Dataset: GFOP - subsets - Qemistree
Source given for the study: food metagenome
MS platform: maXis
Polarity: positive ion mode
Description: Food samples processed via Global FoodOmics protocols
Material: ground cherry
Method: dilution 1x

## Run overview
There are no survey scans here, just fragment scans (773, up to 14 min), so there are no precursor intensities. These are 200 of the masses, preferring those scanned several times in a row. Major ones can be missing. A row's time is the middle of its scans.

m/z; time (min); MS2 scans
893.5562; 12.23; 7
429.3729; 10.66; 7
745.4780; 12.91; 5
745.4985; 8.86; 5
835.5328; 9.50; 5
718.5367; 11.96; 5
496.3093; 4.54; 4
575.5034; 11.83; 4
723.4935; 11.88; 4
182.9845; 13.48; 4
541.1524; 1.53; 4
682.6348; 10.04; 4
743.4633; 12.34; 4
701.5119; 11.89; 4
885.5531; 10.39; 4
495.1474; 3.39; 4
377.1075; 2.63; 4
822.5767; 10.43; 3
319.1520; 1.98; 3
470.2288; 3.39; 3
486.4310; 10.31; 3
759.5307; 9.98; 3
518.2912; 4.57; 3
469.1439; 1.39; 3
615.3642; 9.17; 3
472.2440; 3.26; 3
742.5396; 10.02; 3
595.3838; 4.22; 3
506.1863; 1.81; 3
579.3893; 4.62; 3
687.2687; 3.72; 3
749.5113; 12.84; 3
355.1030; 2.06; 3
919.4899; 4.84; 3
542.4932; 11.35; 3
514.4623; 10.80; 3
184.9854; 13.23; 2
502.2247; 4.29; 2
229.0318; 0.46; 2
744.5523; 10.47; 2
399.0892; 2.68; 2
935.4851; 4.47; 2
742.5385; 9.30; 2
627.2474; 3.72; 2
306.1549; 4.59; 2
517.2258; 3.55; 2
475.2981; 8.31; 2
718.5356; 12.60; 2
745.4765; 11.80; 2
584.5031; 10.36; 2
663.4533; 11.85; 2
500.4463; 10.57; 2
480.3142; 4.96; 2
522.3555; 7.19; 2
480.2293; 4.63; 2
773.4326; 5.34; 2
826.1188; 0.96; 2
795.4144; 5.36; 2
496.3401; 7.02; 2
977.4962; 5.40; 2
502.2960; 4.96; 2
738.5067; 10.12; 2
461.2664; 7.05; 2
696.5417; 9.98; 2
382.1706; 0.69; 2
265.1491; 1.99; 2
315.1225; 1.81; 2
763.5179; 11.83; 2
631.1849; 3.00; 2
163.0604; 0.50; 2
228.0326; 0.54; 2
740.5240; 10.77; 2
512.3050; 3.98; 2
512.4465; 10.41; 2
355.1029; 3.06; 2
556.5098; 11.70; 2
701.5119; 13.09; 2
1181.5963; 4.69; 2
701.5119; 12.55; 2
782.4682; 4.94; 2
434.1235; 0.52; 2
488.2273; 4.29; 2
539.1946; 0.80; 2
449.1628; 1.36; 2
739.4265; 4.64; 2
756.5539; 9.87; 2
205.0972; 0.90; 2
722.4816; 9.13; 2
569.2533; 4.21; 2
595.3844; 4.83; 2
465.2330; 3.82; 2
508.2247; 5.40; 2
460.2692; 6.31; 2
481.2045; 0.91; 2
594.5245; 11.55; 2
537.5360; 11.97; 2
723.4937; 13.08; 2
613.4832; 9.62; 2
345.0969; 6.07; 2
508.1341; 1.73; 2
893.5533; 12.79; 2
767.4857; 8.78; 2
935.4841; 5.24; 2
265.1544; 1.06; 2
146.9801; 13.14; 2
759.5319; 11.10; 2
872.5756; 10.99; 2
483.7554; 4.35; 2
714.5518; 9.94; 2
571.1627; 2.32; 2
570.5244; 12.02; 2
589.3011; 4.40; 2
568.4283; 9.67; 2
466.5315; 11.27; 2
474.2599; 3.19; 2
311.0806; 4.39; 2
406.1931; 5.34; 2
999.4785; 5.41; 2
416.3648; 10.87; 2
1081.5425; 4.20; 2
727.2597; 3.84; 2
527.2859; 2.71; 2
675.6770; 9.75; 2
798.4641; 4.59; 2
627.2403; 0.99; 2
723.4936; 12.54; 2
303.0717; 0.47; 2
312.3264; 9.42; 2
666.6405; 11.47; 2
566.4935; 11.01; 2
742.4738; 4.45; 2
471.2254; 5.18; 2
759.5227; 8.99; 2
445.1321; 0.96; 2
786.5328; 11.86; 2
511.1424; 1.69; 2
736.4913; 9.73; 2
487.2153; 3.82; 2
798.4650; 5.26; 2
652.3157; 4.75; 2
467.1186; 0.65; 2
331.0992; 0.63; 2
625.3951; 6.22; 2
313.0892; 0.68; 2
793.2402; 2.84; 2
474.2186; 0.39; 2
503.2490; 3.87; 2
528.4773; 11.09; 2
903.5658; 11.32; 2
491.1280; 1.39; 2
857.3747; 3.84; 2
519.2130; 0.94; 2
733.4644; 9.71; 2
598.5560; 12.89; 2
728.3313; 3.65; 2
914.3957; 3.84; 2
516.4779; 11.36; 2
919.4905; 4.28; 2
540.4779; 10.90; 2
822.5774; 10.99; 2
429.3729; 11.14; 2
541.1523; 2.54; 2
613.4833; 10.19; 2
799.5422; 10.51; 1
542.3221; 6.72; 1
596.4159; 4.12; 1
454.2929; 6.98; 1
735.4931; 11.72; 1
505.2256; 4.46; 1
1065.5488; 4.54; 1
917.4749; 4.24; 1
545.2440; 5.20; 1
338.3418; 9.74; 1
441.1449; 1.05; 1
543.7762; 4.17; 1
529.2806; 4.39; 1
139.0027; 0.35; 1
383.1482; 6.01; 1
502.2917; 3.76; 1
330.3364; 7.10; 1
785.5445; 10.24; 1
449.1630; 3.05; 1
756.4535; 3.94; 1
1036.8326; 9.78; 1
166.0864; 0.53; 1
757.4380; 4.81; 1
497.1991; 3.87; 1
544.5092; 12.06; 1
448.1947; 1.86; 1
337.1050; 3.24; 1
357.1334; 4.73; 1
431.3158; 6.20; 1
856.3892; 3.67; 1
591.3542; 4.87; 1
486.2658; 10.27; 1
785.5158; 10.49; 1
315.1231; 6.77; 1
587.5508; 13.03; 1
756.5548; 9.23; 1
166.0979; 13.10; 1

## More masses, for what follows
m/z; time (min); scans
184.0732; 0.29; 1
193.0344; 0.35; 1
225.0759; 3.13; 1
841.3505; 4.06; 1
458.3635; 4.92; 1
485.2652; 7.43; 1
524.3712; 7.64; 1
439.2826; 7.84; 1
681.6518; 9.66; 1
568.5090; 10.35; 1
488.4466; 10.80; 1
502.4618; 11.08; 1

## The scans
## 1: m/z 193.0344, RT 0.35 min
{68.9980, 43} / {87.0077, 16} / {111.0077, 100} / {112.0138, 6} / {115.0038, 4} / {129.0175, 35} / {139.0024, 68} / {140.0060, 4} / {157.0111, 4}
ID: C6H8O7, seen as [M+H]+. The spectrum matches Citric acid, O=C(O)CC(O)(CC(=O)O)C(=O)O (MSI level 2). Belongs to Organic acids and derivatives / Carboxylic acids and derivatives.
Peaks: 68.9980: C3HO2+ (loss of C3H8O5) | 87.0077: C3H3O3+ (loss of C3H6O4) | 111.0077: C5H3O3+ | 129.0175: C5H5O4+ (loss of CH2O2 + H2O)

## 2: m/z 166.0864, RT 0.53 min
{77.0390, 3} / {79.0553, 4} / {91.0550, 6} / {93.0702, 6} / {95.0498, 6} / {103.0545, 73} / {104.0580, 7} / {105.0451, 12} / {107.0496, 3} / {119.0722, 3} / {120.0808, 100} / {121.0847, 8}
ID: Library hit: Phenylalanine; C9H11NO2; [M+H]+; NC(Cc1ccccc1)C(=O)O. (Organic acids and derivatives / Carboxylic acids and derivatives).
Peaks: 91.0550: C7H7+ benzyl/tropylium | 93.0702: C7H9+ (*Cc1ccccc1) | 95.0498: C6H7O+ (loss of C3H5NO) | 103.0545: C8H7+ (loss of CH5NO2) | 120.0808: C8H10N+ phenylalanine immonium

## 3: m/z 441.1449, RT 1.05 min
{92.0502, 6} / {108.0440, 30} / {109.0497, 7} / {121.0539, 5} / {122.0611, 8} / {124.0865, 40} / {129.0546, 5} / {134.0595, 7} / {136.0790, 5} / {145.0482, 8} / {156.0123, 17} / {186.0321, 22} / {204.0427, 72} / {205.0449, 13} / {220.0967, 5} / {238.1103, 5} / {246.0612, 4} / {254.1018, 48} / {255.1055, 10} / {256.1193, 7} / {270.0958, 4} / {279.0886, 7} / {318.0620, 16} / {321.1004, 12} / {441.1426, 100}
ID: Likely Cc1cc(C)nc(NS(=O)(=O)c2ccc(NC3OC(CO)C(O)C(O)C3O)cc2)n1 (C18H24N4O7S, [M+H]+). Class: Benzene and substituted derivatives.
Peaks: 92.0502: C6H6N+ | 108.0440: C6H6NO+ | 124.0865: C6H10N3+ (*Nc1nc(C)cc(C)n1) | 129.0546: C6H9O3+ | 134.0595: C8H8NO+ | 136.0790: C5H14NOS+ | 156.0123: C6H6NO2S+ | 186.0321: C6H8N3O2S+ (*S(=O)(=O)Nc1nc(C)cc(C)n1) | 220.0967: C12H14NO3+ | 238.1103: C9H20NO4S+ | 246.0612: C9H12NO7+ (loss of C9H13N3S) | 254.1018: C12H16NO5+ (*c1ccc(NC2OC(CO)C(O)C(O)C2O)cc1) | 318.0620: C10H14N4O6S+• | 441.1426: precursor
Chance of each structure for C18H24N4O7S [M+H]+: 0.75 Cc1cc(C)nc(NS(=O)(=O)c2ccc(NC3OC(CO)C(O)C(O)C3O)cc2)n1 | 0.25 other

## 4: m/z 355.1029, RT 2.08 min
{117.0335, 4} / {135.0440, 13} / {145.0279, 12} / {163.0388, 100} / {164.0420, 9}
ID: Neutral formula C16H18O9 ([M+H]+); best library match Chlorogenic Acid, SMILES O=C(C=Cc1ccc(O)c(O)c1)OC1CC(O)(C(=O)O)CC(O)C1O. The isomer Cryptochlorogenic acid (O=C(C=Cc1ccc(O)c(O)c1)OC1C(O)CC(O)(C(=O)O)CC1O) fits about as well. Belongs to Organic oxygen compounds / Organooxygen compounds.
Peaks: 117.0335: C8H5O+ | 135.0440: C8H7O2+ | 145.0279: C9H5O2+ | 163.0388: C9H7O3+ (loss of C7H12O6)

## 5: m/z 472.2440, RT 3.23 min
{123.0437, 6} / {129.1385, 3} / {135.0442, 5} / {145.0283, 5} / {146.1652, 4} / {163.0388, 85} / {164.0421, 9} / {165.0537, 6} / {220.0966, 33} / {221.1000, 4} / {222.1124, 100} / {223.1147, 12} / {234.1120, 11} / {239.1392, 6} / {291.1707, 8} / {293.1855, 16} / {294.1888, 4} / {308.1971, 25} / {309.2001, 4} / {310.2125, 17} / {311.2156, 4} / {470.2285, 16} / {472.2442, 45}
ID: [M+H]+ of C25H33N3O6; best candidate, uncertain: O=C(C=Cc1ccc(O)c(O)c1)NCCCCNCCCNC(=O)CCc1ccc(O)c(O)c1.
Peaks: 123.0437: C7H7O2+ | 135.0442: C8H7O2+ | 145.0283: C9H5O2+ | 163.0388: C9H7O3+ | 165.0537: C9H9O3+ | 220.0966: C12H14NO3+ | 222.1124: C12H16NO3+ | 234.1120: C13H16NO3+ | 239.1392: C12H19N2O3+ | 291.1707: C16H23N2O3+ (loss of C9H11NO3) | 293.1855: C16H25N2O3+ (loss of C9H9NO3) | 308.1971: C16H26N3O3+ (loss of C9H8O3) | 310.2125: C16H28N3O3+ (loss of C9H6O3) | 472.2442: precursor
Chance of each structure for C25H33N3O6 [M+H]+: 0.67 O=C(C=Cc1ccc(O)c(O)c1)NCCCCNCCCNC(=O)CCc1ccc(O)c(O)c1 | 0.33 other

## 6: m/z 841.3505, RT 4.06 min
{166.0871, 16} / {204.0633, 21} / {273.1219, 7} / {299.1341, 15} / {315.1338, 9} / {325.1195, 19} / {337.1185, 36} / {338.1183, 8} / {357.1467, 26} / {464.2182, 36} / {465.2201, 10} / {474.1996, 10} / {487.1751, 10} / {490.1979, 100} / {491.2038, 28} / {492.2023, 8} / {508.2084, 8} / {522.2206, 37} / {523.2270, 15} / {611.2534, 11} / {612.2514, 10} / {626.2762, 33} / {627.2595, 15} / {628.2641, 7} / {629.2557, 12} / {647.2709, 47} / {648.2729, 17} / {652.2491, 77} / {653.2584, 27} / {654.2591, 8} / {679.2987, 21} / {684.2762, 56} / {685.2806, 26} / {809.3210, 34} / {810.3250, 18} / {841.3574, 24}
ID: [M+H]+ of C41H52N4O15; a weak lead is COC(=O)C1C(=O)c2c([nH]c(Cc3[nH]c(C=O)c(C)c3CCOC3OC(CO)C(O)C(O)C3O)c2C)C1c1[nH]c(CC2NC(=O)C(C(O)CO)=C2C)c(C)c1CCC(=O)O or something close to it. Class: Tetrapyrroles and derivatives.
Peaks: 166.0871: C9H12NO2+ | 315.1338: C17H19N2O4+ | 337.1185: C19H17N2O4+ | 357.1467: C22H19N3O2+• | 464.2182: C26H30N3O5+ | 490.1979: C27H28N3O6+ | 508.2084: C27H30N3O7+ | 522.2206: C25H34N2O10+• | 627.2595: C37H39O9+ | 629.2557: C28H41N2O14+ | 652.2491: C33H38N3O11+ (loss of C8H15NO4) | 653.2584: C35H41O12+ (loss of C6H12N4O3) | 684.2762: C34H42N3O12+ (loss of C7H11NO3) | 809.3210: C40H49N4O14+ (loss of CH4O) | 841.3574: precursor

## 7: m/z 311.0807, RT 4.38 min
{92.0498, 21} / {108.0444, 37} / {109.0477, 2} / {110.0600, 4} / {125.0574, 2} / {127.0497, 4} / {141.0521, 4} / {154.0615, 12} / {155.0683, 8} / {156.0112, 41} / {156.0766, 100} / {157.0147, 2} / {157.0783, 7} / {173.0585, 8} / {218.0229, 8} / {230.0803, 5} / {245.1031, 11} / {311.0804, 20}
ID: Likely Sulfadimethoxine, COc1cc(NS(=O)(=O)c2ccc(N)cc2)nc(OC)n1 (C12H14N4O4S, [M+H]+). Class: Benzene and substituted derivatives.
Peaks: 92.0498: C6H6N+ (*c1ccc(N)cc1) | 108.0444: C6H6NO+ | 127.0497: C5H7N2O2+ (loss of C7H8N2O2S) | 154.0615: C6H8N3O2+ (*Nc1cc(OC)nc(OC)n1) | 156.0112: C6H6NO2S+ (*S(=O)(=O)c1ccc(N)cc1) | 156.0766: C6H10N3O2+ (*Nc1cc(OC)nc(OC)n1) | 218.0229: C6H8N3O4S+ (*S(=O)(=O)Nc1cc(OC)nc(OC)n1) | 245.1031: C12H13N4O2+ (loss of H2O2S) | 311.0804: precursor
Chance of each structure for C12H14N4O4S [M+H]+: 0.79 Sulfadimethoxine, COc1cc(NS(=O)(=O)c2ccc(N)cc2)nc(OC)n1 | 0.09 sulphamoprine, COc1cc(OC)nc(NS(=O)(=O)c2ccc(N)cc2)n1 | 0.05 Sulfadoxine, COc1ncnc(NS(=O)(=O)c2ccc(N)cc2)c1OC | 0.07 other

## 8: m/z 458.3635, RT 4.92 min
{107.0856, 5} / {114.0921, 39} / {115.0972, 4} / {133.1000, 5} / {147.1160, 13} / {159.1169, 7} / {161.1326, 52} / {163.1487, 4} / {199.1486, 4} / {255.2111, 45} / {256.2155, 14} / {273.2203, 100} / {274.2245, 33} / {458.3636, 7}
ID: [M+H]+ of C29H47NO3; best candidate, uncertain: CC(=O)N1CC(C)CCC12OC1CC3C4CCC5CC(O)CCC5(C)C4CCC3(C)C1C2C. Class: Steroids and steroid derivatives.
Peaks: 107.0856: C8H11+ | 114.0921: C6H12NO+ | 147.1160: C11H15+ | 159.1169: C12H15+ | 161.1326: C12H17+ | 163.1487: C12H19+ | 199.1486: C15H19+ | 255.2111: C19H27+ | 273.2203: C19H29O+ (loss of C10H19NO2) | 458.3636: precursor
Chance of each structure for C29H47NO3 [M+H]+: 0.52 CC(=O)N1CC(C)CCC12OC1CC3C4CCC5CC(O)CCC5(C)C4CCC3(C)C1C2C | 0.07 CC(=O)NCC(C)CCC1=C(C)C2C(CC3C4CCC5CC(O)CCC5(C)C4CCC32C)O1 | 0.06 CC(=O)OC1CCC2(C)C(CCC3C2CCC2(C)C3CC3OC4(CCC(C)CN4)C(C)C32)C1 | 0.35 other

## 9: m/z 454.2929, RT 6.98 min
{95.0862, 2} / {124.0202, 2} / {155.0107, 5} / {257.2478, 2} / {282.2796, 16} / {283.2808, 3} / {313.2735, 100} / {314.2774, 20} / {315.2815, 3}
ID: Level 3: LPE 16:0 | C21H44NO7P | [M+H]+.
Peaks: 155.0107: C3H8O5P+ | 282.2796: C18H36NO+ (loss of C3H9O6P) | 313.2735: C19H37O3+ (loss of C2H8NO4P)

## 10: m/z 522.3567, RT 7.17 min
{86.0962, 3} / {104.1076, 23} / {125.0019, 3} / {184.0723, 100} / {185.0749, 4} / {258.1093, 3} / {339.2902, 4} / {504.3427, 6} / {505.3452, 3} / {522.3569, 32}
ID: Lipid: LPC 18:1 (C26H52NO7P, [M+H]+).
Peaks: 104.1076: C5H14NO+ | 184.0723: C5H15NO4P+ | 339.2902: C21H39O3+ (loss of C5H14NO4P) | 504.3427: C26H51NO6P+ (loss of H2O) | 522.3569: precursor

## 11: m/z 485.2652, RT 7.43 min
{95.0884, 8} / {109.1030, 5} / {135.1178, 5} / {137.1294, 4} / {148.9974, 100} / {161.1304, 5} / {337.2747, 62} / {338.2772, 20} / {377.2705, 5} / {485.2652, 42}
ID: [M+Na]+ of C23H43O7P; a weak lead is CCCCCC=CCC=CCCCCCCCC(=O)OCC(O)COP(=O)(O)OCC or something close to it. Class: Glycerophospholipids.
Peaks: 148.9974: C2H7NaO4P+ | 337.2747: C21H37O3+ (loss of C2H6NaO4P) | 485.2652: precursor
Chance of each structure for C23H43O7P [M+Na]+: 0.35 CCCCCC=CCC=CCCCCCCCC(=O)OCC(O)COP(=O)(O)OCC | 0.07 CCCCCC=CCC=CCCCCCCCC(=O)OCC(O)COP(=O)(OC)OC (in silico) | 0.58 other

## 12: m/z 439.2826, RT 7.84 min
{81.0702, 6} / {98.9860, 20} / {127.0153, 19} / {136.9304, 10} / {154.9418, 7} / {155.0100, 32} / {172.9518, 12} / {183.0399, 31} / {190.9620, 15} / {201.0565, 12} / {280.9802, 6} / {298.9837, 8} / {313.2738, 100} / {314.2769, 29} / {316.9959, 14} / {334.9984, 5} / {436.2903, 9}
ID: [M+H]+ of C21H43O7P; a weak lead is CCCCCCCCCCCCCCCC(=O)OCC(O)COP(=O)(O)OCC or something close to it. Class: Glycerophospholipids. Another ion of the same compound would help confirm this.
Peaks: 81.0702: C6H9+ | 127.0153: C2H8O4P+ | 155.0100: C3H8O5P+ | 313.2738: C19H37O3+ (loss of C2H7O4P)

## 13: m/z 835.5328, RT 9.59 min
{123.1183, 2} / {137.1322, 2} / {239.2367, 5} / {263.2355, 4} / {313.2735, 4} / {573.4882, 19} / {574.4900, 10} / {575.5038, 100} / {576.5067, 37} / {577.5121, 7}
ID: Tentatively the lipid PI 34:2 (C43H79O13P, [M+H]+).
Peaks: 239.2367: C16H31O+ | 573.4882: C37H65O4+ | 575.5038: C37H67O4+

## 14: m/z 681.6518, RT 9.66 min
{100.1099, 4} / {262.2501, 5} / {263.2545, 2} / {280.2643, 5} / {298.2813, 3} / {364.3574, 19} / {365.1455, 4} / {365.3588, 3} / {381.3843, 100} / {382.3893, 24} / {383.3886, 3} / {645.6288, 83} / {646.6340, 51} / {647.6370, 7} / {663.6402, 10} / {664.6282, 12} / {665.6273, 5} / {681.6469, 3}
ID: [M+H]+ of C42H84N2O4; a weak lead is CCCCCCC(O)CCCCCCCCCCC(=O)NCCCCCCNC(=O)CCCCCCCCCCC(O)CCCCCC or something close to it. Class: Fatty Acyls.
Peaks: 280.2643: C18H34NO+ | 364.3574: C24H46NO+ | 381.3843: C24H49N2O+ | 645.6288: C42H81N2O2+ (loss of 2 H2O) | 663.6402: C42H83N2O3+ (loss of H2O) | 681.6469: precursor

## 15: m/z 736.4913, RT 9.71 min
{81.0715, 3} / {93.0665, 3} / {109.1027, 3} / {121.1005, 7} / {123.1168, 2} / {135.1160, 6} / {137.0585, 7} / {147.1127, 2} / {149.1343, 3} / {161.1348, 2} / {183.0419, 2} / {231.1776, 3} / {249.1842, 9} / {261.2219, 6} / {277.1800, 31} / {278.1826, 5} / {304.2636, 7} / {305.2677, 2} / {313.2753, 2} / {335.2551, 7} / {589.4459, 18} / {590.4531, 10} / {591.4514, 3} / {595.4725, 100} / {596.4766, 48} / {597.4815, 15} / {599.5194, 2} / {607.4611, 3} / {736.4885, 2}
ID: Fragments are those of a phosphatidylethanolamine. Mass fits PE 36:6, C41H70NO8P, as [M+H]+.
Peaks: 121.1005: C9H13+ | 135.1160: C10H15+ | 249.1842: C16H25O2+ | 261.2219: C18H29O+ | 277.1800: C17H25O3+ | 304.2636: C20H34NO+ | 590.4531: C32H65NO6P+ (loss of C9H6O2) | 595.4725: C39H63O4+ (loss of C2H8NO4P) | 736.4885: precursor

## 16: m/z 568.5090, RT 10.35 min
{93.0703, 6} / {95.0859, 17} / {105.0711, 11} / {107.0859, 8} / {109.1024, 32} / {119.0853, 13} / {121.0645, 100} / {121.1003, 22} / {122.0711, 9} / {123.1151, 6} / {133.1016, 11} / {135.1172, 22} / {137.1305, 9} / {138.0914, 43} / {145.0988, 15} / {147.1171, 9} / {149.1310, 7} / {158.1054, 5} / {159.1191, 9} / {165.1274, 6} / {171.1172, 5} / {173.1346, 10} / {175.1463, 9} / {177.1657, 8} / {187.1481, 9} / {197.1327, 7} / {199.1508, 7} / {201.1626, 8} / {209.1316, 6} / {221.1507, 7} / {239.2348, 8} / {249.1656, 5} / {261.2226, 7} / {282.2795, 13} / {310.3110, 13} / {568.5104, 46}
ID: Tentatively the lipid FA 30:2 amide of tyramine (C38H65NO2, [M+H]+).
Peaks: 93.0703: C7H9+ | 95.0859: C7H11+ | 107.0859: C8H11+ | 119.0853: C9H11+ | 121.0645: C8H9O+ | 121.1003: C9H13+ | 133.1016: C10H13+ | 135.1172: C10H15+ | 138.0914: C8H12NO+ | 147.1171: C11H15+ | 165.1274: C11H17O+ | 171.1172: C13H15+ | 187.1481: C14H19+ | 197.1327: C15H17+ | 209.1316: C16H17+ | 282.2795: C18H36NO+ | 310.3110: C20H40NO+ | 568.5104: precursor

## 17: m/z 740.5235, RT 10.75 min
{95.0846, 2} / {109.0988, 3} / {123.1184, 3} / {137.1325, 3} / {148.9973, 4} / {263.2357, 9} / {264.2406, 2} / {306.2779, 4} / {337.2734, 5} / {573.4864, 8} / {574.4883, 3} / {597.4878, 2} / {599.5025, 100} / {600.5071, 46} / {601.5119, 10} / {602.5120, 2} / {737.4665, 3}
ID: Fragments are those of a phosphatidylethanolamine. Mass fits PE 36:4, C41H74NO8P, as [M+H]+.
Peaks: 306.2779: C20H36NO+ | 337.2734: C21H37O3+ | 573.4864: C37H65O4+ (loss of C4H10NO4P) | 599.5025: C39H67O4+ (loss of C2H8NO4P)

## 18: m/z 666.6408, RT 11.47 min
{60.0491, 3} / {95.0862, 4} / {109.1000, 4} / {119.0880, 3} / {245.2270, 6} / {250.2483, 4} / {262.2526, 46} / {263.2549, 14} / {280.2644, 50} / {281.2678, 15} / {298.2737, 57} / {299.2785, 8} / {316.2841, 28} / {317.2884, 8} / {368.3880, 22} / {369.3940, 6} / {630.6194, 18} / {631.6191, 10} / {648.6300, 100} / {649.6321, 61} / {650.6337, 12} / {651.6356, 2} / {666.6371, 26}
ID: Tentatively the lipid Cer 42:1;O3 (C42H83NO4, [M+H]+).
Peaks: 95.0862: C7H11+ | 245.2270: C18H29+ | 262.2526: C18H32N+ | 298.2737: C18H36NO2+ | 316.2841: C18H38NO3+ | 368.3880: C24H50NO+ | 630.6194: C42H80NO2+ (loss of 2 H2O) | 648.6300: C42H82NO3+ (loss of H2O) | 666.6371: precursor

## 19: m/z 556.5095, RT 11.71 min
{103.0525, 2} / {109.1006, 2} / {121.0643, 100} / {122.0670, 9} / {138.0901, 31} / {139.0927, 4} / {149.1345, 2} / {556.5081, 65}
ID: [M+H]+ of FA 29:1 amide of tyramine, C37H65NO2; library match, given at the level the spectrum supports. Compound class: N-acyl amide.
Peaks: 109.1006: C8H13+ | 121.0643: C8H9O+ | 556.5081: precursor

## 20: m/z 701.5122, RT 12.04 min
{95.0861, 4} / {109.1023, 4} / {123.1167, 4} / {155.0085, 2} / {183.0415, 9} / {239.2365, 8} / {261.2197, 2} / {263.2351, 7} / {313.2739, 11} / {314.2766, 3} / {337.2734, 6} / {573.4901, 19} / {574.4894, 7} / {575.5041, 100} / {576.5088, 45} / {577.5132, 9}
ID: [M+H]+ of C39H73O8P; a weak lead is 1-palmitoyl-2-linoleoyl-glycero-3-phosphoethanol, CCCCCC=CCC=CCCCCCCCC(=O)OC(COC(=O)CCCCCCCCCCCCCCC)COP(=O)(O)OCC or something close to it. Class: Glycerophospholipids.
Peaks: 183.0415: C5H12O5P+ | 239.2365: C16H31O+ | 313.2739: C19H37O3+ | 337.2734: C21H37O3+ | 575.5041: C37H67O4+ (loss of C2H7O4P)

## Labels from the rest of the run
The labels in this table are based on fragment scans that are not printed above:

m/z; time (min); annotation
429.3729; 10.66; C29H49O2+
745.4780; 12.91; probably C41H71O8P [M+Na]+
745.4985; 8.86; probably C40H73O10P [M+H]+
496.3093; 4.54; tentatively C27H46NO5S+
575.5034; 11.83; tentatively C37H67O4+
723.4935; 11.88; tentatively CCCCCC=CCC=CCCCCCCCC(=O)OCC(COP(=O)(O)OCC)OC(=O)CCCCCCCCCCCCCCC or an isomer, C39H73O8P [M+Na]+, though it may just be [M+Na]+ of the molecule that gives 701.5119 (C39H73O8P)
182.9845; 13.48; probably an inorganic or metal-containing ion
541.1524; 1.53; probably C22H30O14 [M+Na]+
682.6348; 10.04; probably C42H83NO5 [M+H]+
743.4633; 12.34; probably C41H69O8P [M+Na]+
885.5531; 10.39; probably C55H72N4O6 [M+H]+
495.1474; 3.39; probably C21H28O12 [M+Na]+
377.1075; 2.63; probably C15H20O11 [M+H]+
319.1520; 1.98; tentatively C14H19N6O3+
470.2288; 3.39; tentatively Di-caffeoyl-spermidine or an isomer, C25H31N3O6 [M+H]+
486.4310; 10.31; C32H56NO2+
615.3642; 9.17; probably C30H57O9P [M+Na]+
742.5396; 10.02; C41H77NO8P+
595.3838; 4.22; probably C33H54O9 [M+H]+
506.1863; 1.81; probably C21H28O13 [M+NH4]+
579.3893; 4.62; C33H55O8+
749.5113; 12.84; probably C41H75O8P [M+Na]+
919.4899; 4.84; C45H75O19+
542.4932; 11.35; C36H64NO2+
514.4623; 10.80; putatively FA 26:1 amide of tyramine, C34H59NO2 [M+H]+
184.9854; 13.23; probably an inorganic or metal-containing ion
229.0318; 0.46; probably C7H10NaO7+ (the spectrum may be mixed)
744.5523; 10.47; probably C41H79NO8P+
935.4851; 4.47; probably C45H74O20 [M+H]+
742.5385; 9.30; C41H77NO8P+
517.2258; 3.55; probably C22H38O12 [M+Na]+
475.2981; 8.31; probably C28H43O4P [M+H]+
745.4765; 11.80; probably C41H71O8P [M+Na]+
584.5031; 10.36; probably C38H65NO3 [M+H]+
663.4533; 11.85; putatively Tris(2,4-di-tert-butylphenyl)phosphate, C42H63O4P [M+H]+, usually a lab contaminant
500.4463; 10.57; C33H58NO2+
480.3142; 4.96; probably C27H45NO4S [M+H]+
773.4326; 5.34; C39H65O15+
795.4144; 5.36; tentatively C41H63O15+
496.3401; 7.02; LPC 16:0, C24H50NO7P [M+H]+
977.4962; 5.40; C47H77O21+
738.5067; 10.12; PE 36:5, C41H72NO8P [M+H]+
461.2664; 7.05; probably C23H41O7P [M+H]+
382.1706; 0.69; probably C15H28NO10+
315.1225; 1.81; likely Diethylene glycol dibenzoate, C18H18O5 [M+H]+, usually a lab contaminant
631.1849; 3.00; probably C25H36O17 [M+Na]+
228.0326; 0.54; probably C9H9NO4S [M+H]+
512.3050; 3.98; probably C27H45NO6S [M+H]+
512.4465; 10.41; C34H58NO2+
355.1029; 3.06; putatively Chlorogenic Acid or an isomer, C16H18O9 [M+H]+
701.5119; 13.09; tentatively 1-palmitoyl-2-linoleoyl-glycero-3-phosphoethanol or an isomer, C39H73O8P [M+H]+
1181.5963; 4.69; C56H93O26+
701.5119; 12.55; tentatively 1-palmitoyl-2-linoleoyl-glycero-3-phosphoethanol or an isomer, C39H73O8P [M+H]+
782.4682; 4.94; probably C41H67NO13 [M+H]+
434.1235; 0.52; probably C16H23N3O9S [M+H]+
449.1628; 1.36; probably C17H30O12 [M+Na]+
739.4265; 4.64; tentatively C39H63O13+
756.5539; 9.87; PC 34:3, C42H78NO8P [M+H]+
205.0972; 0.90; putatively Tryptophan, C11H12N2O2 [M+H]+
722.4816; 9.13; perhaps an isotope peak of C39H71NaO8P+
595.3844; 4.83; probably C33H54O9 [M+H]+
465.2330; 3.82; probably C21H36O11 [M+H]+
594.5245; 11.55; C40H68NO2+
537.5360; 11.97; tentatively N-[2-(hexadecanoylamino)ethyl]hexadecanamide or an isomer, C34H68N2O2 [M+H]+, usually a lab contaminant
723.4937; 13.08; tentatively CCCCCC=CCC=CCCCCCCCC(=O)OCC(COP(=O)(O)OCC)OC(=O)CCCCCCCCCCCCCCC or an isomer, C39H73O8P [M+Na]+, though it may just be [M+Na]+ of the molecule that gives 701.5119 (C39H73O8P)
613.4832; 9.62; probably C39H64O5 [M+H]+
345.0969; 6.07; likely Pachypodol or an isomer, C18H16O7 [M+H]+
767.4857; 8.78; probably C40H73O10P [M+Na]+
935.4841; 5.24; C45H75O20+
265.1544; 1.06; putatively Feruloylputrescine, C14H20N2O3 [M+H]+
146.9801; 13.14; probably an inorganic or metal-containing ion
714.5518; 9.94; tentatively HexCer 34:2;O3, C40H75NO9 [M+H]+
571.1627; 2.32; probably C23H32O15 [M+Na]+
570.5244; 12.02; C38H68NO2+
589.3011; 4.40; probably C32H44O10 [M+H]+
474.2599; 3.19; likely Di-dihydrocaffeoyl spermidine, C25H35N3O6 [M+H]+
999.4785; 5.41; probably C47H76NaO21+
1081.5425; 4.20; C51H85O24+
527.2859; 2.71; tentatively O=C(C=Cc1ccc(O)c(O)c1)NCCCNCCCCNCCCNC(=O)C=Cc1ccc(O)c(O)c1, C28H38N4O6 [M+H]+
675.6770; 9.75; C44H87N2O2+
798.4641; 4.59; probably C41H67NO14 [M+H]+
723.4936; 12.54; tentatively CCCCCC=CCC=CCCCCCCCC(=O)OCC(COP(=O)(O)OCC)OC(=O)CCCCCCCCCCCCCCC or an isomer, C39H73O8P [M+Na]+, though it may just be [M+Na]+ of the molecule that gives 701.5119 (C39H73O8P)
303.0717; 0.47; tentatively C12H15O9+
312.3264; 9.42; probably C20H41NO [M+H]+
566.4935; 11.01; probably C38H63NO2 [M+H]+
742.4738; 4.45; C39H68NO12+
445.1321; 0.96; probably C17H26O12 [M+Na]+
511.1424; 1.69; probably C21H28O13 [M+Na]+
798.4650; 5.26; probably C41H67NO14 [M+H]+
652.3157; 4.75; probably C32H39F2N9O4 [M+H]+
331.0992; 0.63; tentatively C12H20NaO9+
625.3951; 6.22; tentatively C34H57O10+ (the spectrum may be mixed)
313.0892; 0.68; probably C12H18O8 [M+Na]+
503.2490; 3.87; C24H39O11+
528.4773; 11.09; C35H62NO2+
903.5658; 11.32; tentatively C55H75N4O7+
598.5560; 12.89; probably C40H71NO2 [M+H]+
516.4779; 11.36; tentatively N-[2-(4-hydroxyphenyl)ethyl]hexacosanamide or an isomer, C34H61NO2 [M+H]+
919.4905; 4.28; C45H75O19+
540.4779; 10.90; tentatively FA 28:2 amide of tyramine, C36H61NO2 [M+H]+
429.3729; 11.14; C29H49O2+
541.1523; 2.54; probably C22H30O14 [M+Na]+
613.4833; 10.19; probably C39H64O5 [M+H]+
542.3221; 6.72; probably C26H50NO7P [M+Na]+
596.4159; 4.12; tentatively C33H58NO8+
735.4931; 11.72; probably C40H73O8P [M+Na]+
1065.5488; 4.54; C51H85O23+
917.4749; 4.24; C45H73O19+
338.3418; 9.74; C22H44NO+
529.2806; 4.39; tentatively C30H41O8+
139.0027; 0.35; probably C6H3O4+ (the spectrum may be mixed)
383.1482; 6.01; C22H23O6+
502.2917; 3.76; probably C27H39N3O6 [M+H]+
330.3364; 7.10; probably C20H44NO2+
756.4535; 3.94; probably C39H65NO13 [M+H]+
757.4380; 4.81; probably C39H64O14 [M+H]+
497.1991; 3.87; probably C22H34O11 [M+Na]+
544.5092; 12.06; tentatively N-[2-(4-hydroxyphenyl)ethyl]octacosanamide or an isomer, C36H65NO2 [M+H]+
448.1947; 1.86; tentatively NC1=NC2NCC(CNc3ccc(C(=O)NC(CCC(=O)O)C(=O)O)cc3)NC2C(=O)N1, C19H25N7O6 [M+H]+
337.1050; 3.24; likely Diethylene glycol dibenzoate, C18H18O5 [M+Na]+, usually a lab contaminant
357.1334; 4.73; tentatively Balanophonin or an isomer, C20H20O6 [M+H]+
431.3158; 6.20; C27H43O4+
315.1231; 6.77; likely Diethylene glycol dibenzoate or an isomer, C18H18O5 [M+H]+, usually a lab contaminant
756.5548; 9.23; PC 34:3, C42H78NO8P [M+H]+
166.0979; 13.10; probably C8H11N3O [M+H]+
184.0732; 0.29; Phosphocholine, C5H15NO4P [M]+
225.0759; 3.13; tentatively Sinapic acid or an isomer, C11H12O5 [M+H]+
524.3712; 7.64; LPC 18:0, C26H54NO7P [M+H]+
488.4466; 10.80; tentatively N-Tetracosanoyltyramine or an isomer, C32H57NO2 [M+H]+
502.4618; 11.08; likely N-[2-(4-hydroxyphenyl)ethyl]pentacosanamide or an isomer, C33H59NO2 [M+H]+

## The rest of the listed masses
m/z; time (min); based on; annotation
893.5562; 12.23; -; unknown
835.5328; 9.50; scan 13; tentatively PI 34:2, C43H79O13P [M+H]+
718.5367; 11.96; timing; probably [M+NH4]+ of the molecule that gives 701.5119 (C39H73O8P)
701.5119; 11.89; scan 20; tentatively 1-palmitoyl-2-linoleoyl-glycero-3-phosphoethanol or an isomer, C39H73O8P [M+H]+
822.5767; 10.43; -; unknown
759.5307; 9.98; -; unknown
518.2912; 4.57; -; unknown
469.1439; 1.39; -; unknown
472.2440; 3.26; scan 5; tentatively O=C(C=Cc1ccc(O)c(O)c1)NCCCCNCCCNC(=O)CCc1ccc(O)c(O)c1, C25H33N3O6 [M+H]+
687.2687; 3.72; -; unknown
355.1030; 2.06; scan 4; putatively Chlorogenic Acid or an isomer, C16H18O9 [M+H]+
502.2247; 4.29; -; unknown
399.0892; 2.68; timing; probably [M+Na]+ of the molecule that gives 377.1075 (C15H20O11)
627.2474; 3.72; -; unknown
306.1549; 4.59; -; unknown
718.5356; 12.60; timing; probably [M+NH4]+ of the molecule that gives 701.5119 (C39H73O8P)
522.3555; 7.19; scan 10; LPC 18:1, C26H52NO7P [M+H]+
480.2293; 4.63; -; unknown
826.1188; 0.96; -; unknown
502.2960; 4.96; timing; probably [M+Na]+ of the molecule that gives 480.3142 (C27H45NO4S)
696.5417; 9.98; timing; probably [M+H-H2O]+ of the molecule that gives 714.5518 (tentatively HexCer 34:2;O3)
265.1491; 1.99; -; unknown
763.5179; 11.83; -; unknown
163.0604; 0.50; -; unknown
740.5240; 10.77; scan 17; PE 36:4, C41H74NO8P [M+H]+
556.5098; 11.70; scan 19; putatively FA 29:1 amide of tyramine, C37H65NO2 [M+H]+
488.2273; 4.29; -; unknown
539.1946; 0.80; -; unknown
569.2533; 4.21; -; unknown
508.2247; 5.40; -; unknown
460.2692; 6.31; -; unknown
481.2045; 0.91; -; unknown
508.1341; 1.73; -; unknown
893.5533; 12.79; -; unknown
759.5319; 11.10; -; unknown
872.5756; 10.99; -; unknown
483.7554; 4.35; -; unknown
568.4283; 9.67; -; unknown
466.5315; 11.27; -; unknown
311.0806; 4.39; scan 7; likely Sulfadimethoxine, C12H14N4O4S [M+H]+, often an added standard
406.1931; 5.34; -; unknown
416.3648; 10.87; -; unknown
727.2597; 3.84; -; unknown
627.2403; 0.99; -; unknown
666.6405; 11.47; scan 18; tentatively Cer 42:1;O3, C42H83NO4 [M+H]+
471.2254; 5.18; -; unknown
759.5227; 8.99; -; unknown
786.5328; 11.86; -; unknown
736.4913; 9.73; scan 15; PE 36:6, C41H70NO8P [M+H]+
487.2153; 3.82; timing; probably [M+Na]+ of the molecule that gives 465.2330 (C21H36O11)
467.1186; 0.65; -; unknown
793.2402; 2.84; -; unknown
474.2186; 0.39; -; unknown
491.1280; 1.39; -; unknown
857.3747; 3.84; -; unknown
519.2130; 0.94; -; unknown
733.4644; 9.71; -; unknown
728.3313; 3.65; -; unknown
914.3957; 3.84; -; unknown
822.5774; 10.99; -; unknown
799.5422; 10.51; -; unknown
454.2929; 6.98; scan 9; LPE 16:0, C21H44NO7P [M+H]+
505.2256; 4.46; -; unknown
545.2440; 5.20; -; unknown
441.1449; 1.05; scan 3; likely Cc1cc(C)nc(NS(=O)(=O)c2ccc(NC3OC(CO)C(O)C(O)C3O)cc2)n1, C18H24N4O7S [M+H]+
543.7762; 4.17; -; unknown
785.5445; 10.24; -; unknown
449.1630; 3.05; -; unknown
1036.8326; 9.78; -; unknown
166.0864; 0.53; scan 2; putatively Phenylalanine, C9H11NO2 [M+H]+
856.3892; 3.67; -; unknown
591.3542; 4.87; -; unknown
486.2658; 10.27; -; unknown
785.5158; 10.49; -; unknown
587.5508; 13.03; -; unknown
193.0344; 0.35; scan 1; putatively Citric acid, C6H8O7 [M+H]+
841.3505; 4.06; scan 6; tentatively COC(=O)C1C(=O)c2c([nH]c(Cc3[nH]c(C=O)c(C)c3CCOC3OC(CO)C(O)C(O)C3O)c2C)C1c1[nH]c(CC2NC(=O)C(C(O)CO)=C2C)c(C)c1CCC(=O)O or an isomer, C41H52N4O15 [M+H]+
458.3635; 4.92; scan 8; tentatively CC(=O)N1CC(C)CCC12OC1CC3C4CCC5CC(O)CCC5(C)C4CCC3(C)C1C2C, C29H47NO3 [M+H]+
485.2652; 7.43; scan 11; tentatively CCCCCC=CCC=CCCCCCCCC(=O)OCC(O)COP(=O)(O)OCC or an isomer, C23H43O7P [M+Na]+
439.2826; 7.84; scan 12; tentatively CCCCCCCCCCCCCCCC(=O)OCC(O)COP(=O)(O)OCC or an isomer, C21H43O7P [M+H]+
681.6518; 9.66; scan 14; tentatively CCCCCCC(O)CCCCCCCCCCC(=O)NCCCCCCNC(=O)CCCCCCCCCCC(O)CCCCCC or an isomer, C42H84N2O4 [M+H]+, usually a lab contaminant
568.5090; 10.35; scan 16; tentatively FA 30:2 amide of tyramine, C38H65NO2 [M+H]+

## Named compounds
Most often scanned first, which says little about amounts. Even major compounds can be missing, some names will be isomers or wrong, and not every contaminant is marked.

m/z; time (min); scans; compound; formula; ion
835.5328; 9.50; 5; tentatively PI 34:2; C43H79O13P; [M+H]+
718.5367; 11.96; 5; tentatively 1-palmitoyl-2-linoleoyl-glycero-3-phosphoethanol or an isomer; C39H73O8P; probably [M+NH4]+
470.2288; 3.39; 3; tentatively Di-caffeoyl-spermidine or an isomer; C25H31N3O6; [M+H]+
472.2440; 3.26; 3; tentatively O=C(C=Cc1ccc(O)c(O)c1)NCCCCNCCCNC(=O)CCc1ccc(O)c(O)c1; C25H33N3O6; [M+H]+
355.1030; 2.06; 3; putatively Chlorogenic Acid or an isomer; C16H18O9; [M+H]+
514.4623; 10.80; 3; putatively FA 26:1 amide of tyramine; C34H59NO2; [M+H]+
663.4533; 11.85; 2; putatively Tris(2,4-di-tert-butylphenyl)phosphate, usually a lab contaminant; C42H63O4P; [M+H]+
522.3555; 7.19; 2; LPC 18:1; C26H52NO7P; [M+H]+
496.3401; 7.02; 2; LPC 16:0; C24H50NO7P; [M+H]+
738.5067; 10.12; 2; PE 36:5; C41H72NO8P; [M+H]+
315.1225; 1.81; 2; likely Diethylene glycol dibenzoate, usually a lab contaminant; C18H18O5; [M+H]+
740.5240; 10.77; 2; PE 36:4; C41H74NO8P; [M+H]+
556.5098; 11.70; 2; putatively FA 29:1 amide of tyramine; C37H65NO2; [M+H]+
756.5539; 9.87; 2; PC 34:3; C42H78NO8P; [M+H]+
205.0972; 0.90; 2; putatively Tryptophan; C11H12N2O2; [M+H]+
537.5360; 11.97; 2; tentatively N-[2-(hexadecanoylamino)ethyl]hexadecanamide or an isomer, usually a lab contaminant; C34H68N2O2; [M+H]+
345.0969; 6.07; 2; likely Pachypodol or an isomer; C18H16O7; [M+H]+
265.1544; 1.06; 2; putatively Feruloylputrescine; C14H20N2O3; [M+H]+
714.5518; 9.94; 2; tentatively HexCer 34:2;O3; C40H75NO9; [M+H]+
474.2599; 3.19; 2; likely Di-dihydrocaffeoyl spermidine; C25H35N3O6; [M+H]+
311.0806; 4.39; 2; likely Sulfadimethoxine, often an added standard; C12H14N4O4S; [M+H]+
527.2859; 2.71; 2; tentatively O=C(C=Cc1ccc(O)c(O)c1)NCCCNCCCCNCCCNC(=O)C=Cc1ccc(O)c(O)c1; C28H38N4O6; [M+H]+
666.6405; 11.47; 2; tentatively Cer 42:1;O3; C42H83NO4; [M+H]+
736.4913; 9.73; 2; PE 36:6; C41H70NO8P; [M+H]+
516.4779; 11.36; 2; tentatively N-[2-(4-hydroxyphenyl)ethyl]hexacosanamide or an isomer; C34H61NO2; [M+H]+
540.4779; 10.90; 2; tentatively FA 28:2 amide of tyramine; C36H61NO2; [M+H]+
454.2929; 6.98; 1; LPE 16:0; C21H44NO7P; [M+H]+
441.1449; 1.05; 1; likely Cc1cc(C)nc(NS(=O)(=O)c2ccc(NC3OC(CO)C(O)C(O)C3O)cc2)n1; C18H24N4O7S; [M+H]+
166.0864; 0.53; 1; putatively Phenylalanine; C9H11NO2; [M+H]+
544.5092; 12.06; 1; tentatively N-[2-(4-hydroxyphenyl)ethyl]octacosanamide or an isomer; C36H65NO2; [M+H]+
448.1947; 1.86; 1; tentatively NC1=NC2NCC(CNc3ccc(C(=O)NC(CCC(=O)O)C(=O)O)cc3)NC2C(=O)N1; C19H25N7O6; [M+H]+
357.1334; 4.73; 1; tentatively Balanophonin or an isomer; C20H20O6; [M+H]+
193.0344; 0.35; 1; putatively Citric acid; C6H8O7; [M+H]+
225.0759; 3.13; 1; tentatively Sinapic acid or an isomer; C11H12O5; [M+H]+
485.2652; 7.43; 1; tentatively CCCCCC=CCC=CCCCCCCCC(=O)OCC(O)COP(=O)(O)OCC or an isomer; C23H43O7P; [M+Na]+
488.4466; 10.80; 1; tentatively N-Tetracosanoyltyramine or an isomer; C32H57NO2; [M+H]+
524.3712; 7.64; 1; LPC 18:0; C26H54NO7P; [M+H]+
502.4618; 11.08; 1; likely N-[2-(4-hydroxyphenyl)ethyl]pentacosanamide or an isomer; C33H59NO2; [M+H]+
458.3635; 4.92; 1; tentatively CC(=O)N1CC(C)CCC12OC1CC3C4CCC5CC(O)CCC5(C)C4CCC3(C)C1C2C; C29H47NO3; [M+H]+
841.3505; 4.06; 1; tentatively COC(=O)C1C(=O)c2c([nH]c(Cc3[nH]c(C=O)c(C)c3CCOC3OC(CO)C(O)C(O)C3O)c2C)C1c1[nH]c(CC2NC(=O)C(C(O)CO)=C2C)c(C)c1CCC(=O)O or an isomer; C41H52N4O15; [M+H]+
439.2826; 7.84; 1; tentatively CCCCCCCCCCCCCCCC(=O)OCC(O)COP(=O)(O)OCC or an isomer; C21H43O7P; [M+H]+
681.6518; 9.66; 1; tentatively CCCCCCC(O)CCCCCCCCCCC(=O)NCCCCCCNC(=O)CCCCCCCCCCC(O)CCCCCC or an isomer, usually a lab contaminant; C42H84N2O4; [M+H]+
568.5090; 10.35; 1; tentatively FA 30:2 amide of tyramine; C38H65NO2; [M+H]+
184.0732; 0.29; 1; Phosphocholine; C5H15NO4P; [M]+